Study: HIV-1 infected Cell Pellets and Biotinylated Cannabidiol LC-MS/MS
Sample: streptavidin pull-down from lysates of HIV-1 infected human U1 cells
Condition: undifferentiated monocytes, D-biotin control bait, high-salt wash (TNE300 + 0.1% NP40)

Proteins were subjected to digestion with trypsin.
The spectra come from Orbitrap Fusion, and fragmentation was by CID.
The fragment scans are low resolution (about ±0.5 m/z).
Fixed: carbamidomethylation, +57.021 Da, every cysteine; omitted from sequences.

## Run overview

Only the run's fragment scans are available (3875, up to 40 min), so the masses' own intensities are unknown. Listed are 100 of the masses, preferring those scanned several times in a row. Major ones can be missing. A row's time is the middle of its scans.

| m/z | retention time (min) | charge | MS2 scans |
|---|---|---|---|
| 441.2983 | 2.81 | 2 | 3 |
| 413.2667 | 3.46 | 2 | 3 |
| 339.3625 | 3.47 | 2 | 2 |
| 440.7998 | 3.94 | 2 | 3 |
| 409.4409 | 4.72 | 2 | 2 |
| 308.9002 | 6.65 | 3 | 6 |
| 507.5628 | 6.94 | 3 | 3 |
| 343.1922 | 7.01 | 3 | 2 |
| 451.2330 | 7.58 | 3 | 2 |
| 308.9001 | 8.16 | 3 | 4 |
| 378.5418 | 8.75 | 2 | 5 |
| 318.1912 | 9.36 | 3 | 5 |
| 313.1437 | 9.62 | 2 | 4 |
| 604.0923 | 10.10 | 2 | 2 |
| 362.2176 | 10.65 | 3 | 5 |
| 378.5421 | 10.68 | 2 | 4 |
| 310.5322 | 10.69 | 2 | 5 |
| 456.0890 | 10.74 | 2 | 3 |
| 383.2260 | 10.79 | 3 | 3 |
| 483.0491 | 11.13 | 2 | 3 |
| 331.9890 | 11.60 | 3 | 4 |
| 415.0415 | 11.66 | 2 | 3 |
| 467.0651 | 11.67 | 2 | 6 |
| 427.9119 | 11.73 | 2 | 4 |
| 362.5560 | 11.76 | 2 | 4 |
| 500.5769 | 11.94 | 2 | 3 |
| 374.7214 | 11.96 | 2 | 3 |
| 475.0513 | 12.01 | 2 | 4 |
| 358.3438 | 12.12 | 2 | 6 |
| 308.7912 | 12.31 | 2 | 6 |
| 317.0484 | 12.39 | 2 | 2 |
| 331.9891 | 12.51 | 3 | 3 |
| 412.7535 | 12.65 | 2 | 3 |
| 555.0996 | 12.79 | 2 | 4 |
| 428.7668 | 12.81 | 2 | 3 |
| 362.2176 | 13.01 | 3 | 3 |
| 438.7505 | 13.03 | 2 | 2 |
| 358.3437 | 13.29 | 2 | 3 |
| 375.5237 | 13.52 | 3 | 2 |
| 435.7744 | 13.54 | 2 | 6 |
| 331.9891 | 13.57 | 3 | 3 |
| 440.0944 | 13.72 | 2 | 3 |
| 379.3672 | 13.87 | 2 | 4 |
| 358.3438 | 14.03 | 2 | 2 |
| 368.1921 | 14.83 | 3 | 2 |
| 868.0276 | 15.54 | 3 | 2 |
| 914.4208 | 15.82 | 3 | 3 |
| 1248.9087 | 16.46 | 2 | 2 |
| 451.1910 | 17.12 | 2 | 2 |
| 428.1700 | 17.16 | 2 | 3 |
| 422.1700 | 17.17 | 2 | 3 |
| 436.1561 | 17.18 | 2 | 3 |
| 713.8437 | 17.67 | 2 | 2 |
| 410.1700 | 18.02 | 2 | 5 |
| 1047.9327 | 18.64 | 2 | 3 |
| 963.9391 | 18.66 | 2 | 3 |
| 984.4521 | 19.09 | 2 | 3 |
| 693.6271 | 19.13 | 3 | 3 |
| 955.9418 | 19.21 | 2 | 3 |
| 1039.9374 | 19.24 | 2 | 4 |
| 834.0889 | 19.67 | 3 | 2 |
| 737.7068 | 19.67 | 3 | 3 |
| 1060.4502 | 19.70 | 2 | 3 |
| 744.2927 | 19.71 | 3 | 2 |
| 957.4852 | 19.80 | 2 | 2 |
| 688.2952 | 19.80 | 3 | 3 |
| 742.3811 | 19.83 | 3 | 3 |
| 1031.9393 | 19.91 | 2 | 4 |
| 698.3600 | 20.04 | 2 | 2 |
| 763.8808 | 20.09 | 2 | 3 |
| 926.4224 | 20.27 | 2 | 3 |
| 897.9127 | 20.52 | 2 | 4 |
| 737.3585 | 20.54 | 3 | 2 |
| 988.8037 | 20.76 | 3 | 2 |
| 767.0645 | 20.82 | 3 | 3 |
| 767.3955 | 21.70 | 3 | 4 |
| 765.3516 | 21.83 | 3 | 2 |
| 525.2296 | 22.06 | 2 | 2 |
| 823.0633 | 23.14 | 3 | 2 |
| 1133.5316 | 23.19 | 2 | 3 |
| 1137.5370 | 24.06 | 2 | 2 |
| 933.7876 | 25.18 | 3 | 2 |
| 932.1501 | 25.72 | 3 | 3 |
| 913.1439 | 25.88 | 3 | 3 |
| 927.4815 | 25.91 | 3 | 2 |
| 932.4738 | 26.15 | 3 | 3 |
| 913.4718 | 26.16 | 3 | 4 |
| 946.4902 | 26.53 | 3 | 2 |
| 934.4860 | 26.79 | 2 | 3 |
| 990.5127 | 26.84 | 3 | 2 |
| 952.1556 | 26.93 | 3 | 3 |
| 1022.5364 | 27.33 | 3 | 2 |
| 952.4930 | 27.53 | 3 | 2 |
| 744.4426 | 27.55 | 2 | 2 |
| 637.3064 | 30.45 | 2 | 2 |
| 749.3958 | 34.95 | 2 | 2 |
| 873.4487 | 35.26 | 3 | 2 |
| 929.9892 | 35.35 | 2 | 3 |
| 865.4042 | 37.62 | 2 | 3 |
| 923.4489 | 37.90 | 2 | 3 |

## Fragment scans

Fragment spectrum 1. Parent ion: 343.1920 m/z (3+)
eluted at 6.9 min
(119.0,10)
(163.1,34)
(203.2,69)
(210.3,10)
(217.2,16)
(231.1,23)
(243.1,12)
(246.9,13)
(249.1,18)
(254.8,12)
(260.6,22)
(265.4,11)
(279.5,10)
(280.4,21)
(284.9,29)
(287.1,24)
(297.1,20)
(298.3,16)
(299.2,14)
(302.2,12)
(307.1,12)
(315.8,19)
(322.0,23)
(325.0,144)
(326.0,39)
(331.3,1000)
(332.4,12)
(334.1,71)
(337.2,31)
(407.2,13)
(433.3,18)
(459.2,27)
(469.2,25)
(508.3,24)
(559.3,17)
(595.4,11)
Leading candidate: VHPVSTM[Oxidation]IK - highly likely
From: L-lactate dehydrogenase A chain (LDHA, P00338)
Annotated peaks: 260.6 = b5++, 334.1 = b3, 508.3 = y4

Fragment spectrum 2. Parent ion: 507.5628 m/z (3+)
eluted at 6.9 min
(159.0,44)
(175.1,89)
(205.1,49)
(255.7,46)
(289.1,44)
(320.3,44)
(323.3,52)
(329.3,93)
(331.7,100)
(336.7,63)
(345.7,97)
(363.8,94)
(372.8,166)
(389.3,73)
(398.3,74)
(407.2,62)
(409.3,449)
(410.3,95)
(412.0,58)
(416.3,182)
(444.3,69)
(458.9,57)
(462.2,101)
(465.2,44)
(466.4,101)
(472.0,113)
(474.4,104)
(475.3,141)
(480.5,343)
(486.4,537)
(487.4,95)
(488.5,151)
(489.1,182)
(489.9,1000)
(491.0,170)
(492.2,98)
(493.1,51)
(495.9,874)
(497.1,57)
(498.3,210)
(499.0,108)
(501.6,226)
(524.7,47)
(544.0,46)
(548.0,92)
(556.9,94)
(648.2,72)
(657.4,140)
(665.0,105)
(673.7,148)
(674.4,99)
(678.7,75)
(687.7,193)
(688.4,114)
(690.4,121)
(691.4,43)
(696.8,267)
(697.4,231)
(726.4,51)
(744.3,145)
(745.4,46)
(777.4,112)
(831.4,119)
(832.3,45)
Leading candidate: KCQSWSSM[Oxidation]TPHR - almost certain
From: Plasminogen (PLG, P00747)
Annotated peaks: 159.0 = imm W, 175.1 = y1, 205.1 = y3++, 255.7 = y4++, 289.1 = b2, 329.3 = y5++, 345.7 = b5++, 372.8 = y6++, 407.2 = y7-H2O++, 409.3 = y3, 410.3 = y3 M+1, 416.3 = y7++, 501.6 = prec-H2O+++, 548.0 = b9-H2O++, 556.9 = b9++, 657.4 = y5, 665.0 = b11-H2O++, 690.4 = b5, 691.4 = b5 M+1, 696.8 = y11++, 726.4 = y6-H2O, 744.3 = y6, 745.4 = y6 M+1, 777.4 = b6, 831.4 = y7, 832.3 = y7 M+1

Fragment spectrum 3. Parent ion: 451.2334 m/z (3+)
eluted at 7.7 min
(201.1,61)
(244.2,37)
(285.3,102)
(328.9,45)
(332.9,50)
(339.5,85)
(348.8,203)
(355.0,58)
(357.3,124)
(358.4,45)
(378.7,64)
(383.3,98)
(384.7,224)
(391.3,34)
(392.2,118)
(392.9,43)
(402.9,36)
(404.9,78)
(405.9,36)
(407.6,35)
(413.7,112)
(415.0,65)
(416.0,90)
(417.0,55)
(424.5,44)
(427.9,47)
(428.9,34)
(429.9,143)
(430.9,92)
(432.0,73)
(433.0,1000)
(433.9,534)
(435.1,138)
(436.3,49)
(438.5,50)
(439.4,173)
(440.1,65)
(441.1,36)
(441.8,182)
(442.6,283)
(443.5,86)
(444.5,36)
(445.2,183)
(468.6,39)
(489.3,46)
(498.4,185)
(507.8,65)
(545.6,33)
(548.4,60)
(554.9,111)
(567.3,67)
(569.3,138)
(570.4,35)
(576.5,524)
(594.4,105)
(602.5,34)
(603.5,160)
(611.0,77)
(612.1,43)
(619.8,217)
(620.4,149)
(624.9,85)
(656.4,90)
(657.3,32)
Leading candidate: LSHKDDSPDLPK - almost certain
From: Albumin (ALB, P02769, Bos taurus), a common contaminant
Annotated peaks: 201.1 = b2, 244.2 = y2, 285.3 = y5++, 348.8 = b6++, 357.3 = y3, 392.2 = b7++, 498.4 = b9++, 554.9 = b10++, 569.3 = y5, 570.4 = y5 M+1, 576.5 = y10++, 594.4 = b11-H2O++, 603.5 = b11++, 619.8 = y11++, 656.4 = y6, 657.3 = y6 M+1

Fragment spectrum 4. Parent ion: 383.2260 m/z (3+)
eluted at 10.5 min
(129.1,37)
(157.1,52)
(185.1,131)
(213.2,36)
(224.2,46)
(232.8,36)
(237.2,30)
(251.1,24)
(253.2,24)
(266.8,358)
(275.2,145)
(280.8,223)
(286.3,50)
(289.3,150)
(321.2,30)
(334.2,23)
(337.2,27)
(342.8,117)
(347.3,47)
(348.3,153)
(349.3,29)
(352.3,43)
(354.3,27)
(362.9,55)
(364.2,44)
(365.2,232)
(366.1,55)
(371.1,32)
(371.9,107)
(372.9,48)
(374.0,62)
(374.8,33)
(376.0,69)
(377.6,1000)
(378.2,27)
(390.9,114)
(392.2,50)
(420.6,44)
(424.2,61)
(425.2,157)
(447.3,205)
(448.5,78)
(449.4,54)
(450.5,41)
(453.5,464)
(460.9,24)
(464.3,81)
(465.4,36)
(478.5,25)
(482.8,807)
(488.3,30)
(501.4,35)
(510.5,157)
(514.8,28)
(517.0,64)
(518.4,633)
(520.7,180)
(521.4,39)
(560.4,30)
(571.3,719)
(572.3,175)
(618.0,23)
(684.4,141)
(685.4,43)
Leading candidate: KVHVIFNYK - almost certain
From: Calreticulin (CALR, P27797)
Annotated peaks: 289.3 = b5++, 342.8 = y5++, 348.3 = b3-NH3, 365.2 = b3, 366.1 = b3 M+1, 377.6 = prec-H2O+++, 424.2 = y3, 464.3 = b4, 510.5 = y8++, 571.3 = y4, 572.3 = y4 M+1, 684.4 = y5, 685.4 = y5 M+1

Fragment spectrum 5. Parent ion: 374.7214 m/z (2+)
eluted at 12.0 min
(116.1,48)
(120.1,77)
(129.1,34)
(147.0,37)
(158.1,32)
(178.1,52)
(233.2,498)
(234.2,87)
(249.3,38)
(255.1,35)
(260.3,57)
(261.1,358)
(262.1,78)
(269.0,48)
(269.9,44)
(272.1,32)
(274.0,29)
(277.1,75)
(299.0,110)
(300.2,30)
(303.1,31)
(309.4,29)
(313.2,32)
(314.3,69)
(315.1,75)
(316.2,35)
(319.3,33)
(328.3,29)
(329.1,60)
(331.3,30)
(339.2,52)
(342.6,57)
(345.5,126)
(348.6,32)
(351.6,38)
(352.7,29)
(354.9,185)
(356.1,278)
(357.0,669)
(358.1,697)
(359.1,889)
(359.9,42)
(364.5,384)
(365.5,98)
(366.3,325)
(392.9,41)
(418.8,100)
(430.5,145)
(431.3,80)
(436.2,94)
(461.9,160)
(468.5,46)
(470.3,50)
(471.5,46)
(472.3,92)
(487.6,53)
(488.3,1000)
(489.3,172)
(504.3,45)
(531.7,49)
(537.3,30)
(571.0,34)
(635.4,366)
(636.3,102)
Leading candidate: FLGIGNK - more likely than not
From: Sterile alpha motif domain-containing protein 9 (SAMD9, Q5K651), if the peptide is right
Annotated peaks: 129.1 = y1-H2O, 147.0 = y1, 233.2 = a2, 261.1 = y2 or b2, 431.3 = y4 or b4, 488.3 = y5, 489.3 = y5 M+1

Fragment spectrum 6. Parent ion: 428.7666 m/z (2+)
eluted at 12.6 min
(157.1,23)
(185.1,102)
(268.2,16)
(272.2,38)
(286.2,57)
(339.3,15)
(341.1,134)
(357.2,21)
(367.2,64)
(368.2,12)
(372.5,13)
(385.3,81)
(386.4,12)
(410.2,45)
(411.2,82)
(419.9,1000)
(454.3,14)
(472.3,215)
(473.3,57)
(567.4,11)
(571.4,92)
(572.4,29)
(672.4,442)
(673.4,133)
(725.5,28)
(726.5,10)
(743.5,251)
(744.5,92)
Leading candidate: VTIASLPR - more likely than not
From: Inositol 1,4,5-triphosphate receptor associated 2 (IRAG2, Q12912), if the peptide is right
Annotated peaks: 157.1 = y1-H2O, 272.2 = y2, 286.2 = a3, 357.2 = a4, 385.3 = y3 or b4, 419.9 = prec-H2O++, 472.3 = y4 or b5

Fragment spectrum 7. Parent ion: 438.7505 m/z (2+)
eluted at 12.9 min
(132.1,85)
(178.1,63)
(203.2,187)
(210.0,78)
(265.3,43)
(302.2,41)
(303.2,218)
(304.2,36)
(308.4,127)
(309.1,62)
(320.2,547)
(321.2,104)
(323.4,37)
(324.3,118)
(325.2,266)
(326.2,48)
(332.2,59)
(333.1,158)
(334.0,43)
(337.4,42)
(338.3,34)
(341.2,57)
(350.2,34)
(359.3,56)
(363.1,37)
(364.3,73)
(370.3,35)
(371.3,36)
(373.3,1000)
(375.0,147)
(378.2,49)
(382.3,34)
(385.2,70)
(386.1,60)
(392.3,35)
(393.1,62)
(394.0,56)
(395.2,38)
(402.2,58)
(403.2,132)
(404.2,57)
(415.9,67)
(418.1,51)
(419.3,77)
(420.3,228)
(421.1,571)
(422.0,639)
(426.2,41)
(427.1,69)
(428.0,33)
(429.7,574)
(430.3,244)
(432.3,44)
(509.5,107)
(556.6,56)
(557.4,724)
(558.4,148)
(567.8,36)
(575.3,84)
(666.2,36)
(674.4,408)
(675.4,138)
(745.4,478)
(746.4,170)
Leading candidate: YRPGTVAL - almost certain
From: Histone H3.3 (H3-3A, P84243) (or a close relative)
Annotated peaks: 132.1 = y1, 203.2 = y2, 303.2 = b2-NH3, 320.2 = b2, 373.3 = b7++, 385.2 = y4-H2O, 403.2 = y4, 429.7 = prec-H2O++, 557.4 = y6, 558.4 = y6 M+1, 575.3 = b5, 674.4 = b6, 675.4 = b6 M+1, 745.4 = b7, 746.4 = b7 M+1

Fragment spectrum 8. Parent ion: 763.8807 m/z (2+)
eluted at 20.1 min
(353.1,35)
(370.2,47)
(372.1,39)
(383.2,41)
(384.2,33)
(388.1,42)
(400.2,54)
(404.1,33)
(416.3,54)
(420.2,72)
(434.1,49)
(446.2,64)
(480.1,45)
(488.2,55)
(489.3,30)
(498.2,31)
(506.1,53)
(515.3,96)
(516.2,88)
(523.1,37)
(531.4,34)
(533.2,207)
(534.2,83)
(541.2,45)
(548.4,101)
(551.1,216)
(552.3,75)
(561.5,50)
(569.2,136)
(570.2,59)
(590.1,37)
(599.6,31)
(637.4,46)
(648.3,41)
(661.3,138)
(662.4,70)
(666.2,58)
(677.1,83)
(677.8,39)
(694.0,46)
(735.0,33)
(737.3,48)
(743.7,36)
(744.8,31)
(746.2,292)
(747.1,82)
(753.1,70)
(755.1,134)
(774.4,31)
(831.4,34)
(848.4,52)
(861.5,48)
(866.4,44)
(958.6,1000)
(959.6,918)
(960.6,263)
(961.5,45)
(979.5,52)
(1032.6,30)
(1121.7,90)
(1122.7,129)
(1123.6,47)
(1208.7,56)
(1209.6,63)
Leading candidate: SSGSSYPSLLQCLK - almost certain
From: Trypsin (P00761, Sus scrofa), a common contaminant
Annotated peaks: 388.1 = b5-H2O, 420.2 = y3, 541.2 = a6, 548.4 = y4, 551.1 = b6-H2O, 552.3 = b6-H2O M+1, 569.2 = b6, 570.2 = b6 M+1, 661.3 = y5, 662.4 = y5 M+1, 666.2 = b7, 677.1 = y12++, 755.1 = prec-H2O++, 774.4 = y6, 848.4 = b9-H2O, 861.5 = y7, 866.4 = b9, 958.6 = y8, 979.5 = b10, 1121.7 = y9, 1208.7 = y10

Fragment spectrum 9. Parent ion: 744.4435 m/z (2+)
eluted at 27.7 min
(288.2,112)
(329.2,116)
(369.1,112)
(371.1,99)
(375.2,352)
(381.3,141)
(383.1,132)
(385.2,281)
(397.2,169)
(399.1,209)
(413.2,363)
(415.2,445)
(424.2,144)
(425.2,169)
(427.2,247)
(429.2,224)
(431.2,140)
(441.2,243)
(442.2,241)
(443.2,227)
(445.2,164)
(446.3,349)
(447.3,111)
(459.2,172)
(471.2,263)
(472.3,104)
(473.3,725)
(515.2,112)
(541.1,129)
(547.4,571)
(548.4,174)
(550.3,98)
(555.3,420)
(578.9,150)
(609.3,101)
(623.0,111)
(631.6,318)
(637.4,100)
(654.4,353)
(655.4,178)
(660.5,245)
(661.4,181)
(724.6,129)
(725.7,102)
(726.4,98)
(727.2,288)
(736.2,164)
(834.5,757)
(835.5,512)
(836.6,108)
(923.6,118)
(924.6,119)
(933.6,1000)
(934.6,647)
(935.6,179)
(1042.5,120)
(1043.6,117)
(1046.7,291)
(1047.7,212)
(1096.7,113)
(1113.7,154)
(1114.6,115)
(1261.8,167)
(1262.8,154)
Leading candidate: LISQIVSSITASLR - almost certain
From: Tubulin alpha-1B chain (TUBA1B, P68363) (or a close relative)
Annotated peaks: 288.2 = y2, 375.2 = y3, 424.2 = b4-H2O, 425.2 = b4-NH3, 446.3 = y4, 447.3 = y4 M+1, 547.4 = y5, 548.4 = y5 M+1, 555.3 = b5, 631.6 = y12++, 637.4 = b6-NH3, 654.4 = b6, 655.4 = b6 M+1, 660.5 = y6, 834.5 = y8, 835.5 = y8 M+1, 923.6 = b9-H2O, 924.6 = b9-NH3, 933.6 = y9, 934.6 = y9 M+1, 1042.5 = b10, 1046.7 = y10, 1047.7 = y10 M+1, 1096.7 = b11-NH3, 1113.7 = b11, 1114.6 = b11 M+1, 1261.8 = y12, 1262.8 = y12 M+1

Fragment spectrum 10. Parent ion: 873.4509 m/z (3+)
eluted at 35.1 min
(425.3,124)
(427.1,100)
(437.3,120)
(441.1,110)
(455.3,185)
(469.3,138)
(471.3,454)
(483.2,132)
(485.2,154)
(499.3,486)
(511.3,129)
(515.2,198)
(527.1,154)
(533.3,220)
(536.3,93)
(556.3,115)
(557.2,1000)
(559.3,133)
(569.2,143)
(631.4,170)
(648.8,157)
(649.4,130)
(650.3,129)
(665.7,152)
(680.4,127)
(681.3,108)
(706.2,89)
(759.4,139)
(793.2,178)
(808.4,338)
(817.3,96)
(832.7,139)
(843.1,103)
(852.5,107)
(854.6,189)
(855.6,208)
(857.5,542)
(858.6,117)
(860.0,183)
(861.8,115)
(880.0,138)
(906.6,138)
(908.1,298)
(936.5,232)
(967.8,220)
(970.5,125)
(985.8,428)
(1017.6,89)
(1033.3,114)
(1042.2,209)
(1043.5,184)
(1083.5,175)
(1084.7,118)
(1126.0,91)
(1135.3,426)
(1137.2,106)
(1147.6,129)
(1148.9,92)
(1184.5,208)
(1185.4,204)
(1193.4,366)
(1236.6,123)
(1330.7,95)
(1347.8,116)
Leading candidate: YSVWIGGSILASLSTFQQM[Oxidation]WISK - almost certain
From: Actin, cytoplasmic 1 (ACTB, P60709) (or a close relative)
Annotated peaks: 533.3 = y4, 536.3 = b4, 649.4 = b5, 680.4 = y5, 759.4 = b15-H2O++, 808.4 = y6, 936.5 = y7, 985.8 = y18++, 1042.2 = y19++, 1043.5 = b19++, 1083.5 = y8, 1135.3 = y20++, 1147.6 = b11, 1193.4 = b21++, 1236.6 = b22++, 1347.8 = b13

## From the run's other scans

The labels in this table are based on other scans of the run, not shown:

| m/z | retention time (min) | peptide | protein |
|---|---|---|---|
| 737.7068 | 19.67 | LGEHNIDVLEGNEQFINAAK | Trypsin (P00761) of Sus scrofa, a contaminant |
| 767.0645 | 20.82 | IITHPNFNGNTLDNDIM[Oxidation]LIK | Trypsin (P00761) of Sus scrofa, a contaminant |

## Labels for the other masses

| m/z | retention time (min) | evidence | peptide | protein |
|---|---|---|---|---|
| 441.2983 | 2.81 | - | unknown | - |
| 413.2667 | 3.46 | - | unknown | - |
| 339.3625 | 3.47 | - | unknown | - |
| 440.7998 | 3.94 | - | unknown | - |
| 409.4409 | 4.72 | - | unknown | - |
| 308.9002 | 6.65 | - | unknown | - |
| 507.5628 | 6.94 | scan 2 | KCQSWSSM[Oxidation]TPHR | PLG |
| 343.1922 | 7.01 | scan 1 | VHPVSTM[Oxidation]IK | LDHA |
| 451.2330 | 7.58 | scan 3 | LSHKDDSPDLPK | ALB of Bos taurus, a contaminant |
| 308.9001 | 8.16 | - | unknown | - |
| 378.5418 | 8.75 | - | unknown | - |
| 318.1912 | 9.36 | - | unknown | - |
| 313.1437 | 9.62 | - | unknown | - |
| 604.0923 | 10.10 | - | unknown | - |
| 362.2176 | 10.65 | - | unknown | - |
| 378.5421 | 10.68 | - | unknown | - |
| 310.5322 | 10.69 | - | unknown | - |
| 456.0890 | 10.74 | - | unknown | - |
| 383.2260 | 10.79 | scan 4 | KVHVIFNYK | CALR |
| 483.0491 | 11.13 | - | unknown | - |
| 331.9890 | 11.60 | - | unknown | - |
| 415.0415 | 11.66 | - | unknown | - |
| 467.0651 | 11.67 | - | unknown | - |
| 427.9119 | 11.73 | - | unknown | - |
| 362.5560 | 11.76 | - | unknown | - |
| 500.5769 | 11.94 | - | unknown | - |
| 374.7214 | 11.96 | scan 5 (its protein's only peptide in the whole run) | FLGIGNK (uncertain) | SAMD9, if the peptide is right (rests on one peptide) |
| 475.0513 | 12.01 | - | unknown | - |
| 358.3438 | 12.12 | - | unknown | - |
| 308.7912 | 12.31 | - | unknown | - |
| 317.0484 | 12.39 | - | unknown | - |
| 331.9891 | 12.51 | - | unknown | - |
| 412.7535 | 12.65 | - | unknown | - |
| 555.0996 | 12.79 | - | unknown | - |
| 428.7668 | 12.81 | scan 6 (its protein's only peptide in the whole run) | VTIASLPR (uncertain) | IRAG2, if the peptide is right (rests on one peptide) |
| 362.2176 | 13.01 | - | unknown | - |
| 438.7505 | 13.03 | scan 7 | YRPGTVAL | H3-3A (or a close relative) |
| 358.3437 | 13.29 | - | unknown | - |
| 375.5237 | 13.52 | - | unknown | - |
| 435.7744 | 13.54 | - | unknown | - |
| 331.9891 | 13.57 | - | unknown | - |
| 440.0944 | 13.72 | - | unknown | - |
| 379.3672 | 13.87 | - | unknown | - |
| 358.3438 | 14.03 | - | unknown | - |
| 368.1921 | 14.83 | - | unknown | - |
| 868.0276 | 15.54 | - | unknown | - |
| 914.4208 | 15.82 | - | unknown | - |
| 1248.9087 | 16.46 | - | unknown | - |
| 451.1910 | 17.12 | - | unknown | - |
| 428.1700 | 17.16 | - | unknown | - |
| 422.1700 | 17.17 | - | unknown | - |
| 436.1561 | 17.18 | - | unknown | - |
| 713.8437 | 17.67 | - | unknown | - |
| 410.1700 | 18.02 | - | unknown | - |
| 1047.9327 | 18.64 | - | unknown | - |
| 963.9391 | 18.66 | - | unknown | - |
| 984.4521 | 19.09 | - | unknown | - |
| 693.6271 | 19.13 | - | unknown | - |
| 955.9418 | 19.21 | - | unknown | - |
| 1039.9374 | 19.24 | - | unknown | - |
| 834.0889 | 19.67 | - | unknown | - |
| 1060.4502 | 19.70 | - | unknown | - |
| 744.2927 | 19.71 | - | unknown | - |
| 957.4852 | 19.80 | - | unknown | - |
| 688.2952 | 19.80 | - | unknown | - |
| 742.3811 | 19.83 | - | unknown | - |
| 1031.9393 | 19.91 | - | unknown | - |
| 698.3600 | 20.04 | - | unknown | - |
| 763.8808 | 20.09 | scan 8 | SSGSSYPSLLQCLK | Trypsin (P00761) of Sus scrofa, a contaminant |
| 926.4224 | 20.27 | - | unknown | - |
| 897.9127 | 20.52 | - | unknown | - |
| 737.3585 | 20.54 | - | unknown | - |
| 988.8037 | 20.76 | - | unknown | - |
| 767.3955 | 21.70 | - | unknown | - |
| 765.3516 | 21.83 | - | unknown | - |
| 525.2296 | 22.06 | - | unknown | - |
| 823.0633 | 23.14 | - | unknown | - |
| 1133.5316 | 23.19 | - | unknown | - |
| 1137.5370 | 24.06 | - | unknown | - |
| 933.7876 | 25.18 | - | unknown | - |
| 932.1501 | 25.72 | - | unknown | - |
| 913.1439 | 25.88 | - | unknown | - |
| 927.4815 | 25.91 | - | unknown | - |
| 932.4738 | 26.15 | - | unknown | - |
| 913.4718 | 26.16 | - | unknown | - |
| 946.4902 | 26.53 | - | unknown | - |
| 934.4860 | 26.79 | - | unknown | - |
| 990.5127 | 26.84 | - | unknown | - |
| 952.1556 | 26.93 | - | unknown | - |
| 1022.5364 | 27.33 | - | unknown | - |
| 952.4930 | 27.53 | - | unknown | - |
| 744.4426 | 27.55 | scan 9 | LISQIVSSITASLR | TUBA1B (or a close relative) |
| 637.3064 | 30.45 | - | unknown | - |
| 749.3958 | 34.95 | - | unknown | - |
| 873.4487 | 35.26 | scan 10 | YSVWIGGSILASLSTFQQM[Oxidation]WISK | ACTB (or a close relative) |
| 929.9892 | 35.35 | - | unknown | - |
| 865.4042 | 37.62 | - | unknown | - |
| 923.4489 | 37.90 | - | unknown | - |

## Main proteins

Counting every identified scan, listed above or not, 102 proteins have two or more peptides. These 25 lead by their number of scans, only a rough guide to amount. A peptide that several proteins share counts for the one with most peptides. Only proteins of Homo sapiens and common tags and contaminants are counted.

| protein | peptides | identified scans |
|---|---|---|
| Actin, cytoplasmic 1 (ACTB, P60709) | 39 | 51 |
| Trypsin (P00761, Sus scrofa), a common contaminant | 10 | 41 |
| Tubulin beta chain (TUBB, P07437) | 26 | 31 |
| Tubulin alpha-1B chain (TUBA1B, P68363) (or a close relative) | 19 | 21 |
| L-lactate dehydrogenase A chain (LDHA, P00338) | 14 | 18 |
| Hemoglobin fetal subunit beta (P02081, Bos taurus), a common contaminant | 13 | 17 |
| ATP synthase F(1) complex subunit alpha, mitochondrial (ATP5F1A, P25705) | 15 | 15 |
| Albumin (ALB, P02769, Bos taurus), a common contaminant | 13 | 14 |
| Large ribosomal subunit protein uL30 (RPL7, P18124) | 10 | 11 |
| Elongation factor 1-alpha 1 (EEF1A1, P68104) (or a close relative) | 9 | 11 |
| Profilin-1 (PFN1, P07737) | 10 | 10 |
| Peptidyl-prolyl cis-trans isomerase A (PPIA, P62937) | 7 | 10 |
| Galectin-1 (LGALS1, P09382) | 7 | 10 |
| Heat shock cognate 71 kDa protein (HSPA8, P11142) | 9 | 9 |
| Glyceraldehyde-3-phosphate dehydrogenase (GAPDH, P04406) | 8 | 9 |
| ATP synthase peripheral stalk subunit OSCP, mitochondrial (ATP5PO, P48047) | 8 | 9 |
| Guanine nucleotide-binding protein G(i) subunit alpha-2 (GNAI2, P04899) | 8 | 9 |
| Large ribosomal subunit protein P2 (RPLP2, P05387) | 7 | 9 |
| Isocitrate dehydrogenase [NADP], mitochondrial (IDH2, P48735) | 8 | 8 |
| Heterogeneous nuclear ribonucleoprotein M (HNRNPM, P52272) | 7 | 8 |
| Histone H2A type 1-D (H2AC7, P20671) (or a close relative) | 6 | 8 |
| Histone H2B type 1-D (H2BC5, P58876) (or a close relative) | 6 | 8 |
| Pyruvate kinase PKM (PKM, P14618) | 6 | 8 |
| Plasminogen (PLG, P00747) | 5 | 8 |
| Coronin-1A (CORO1A, P31146) | 7 | 7 |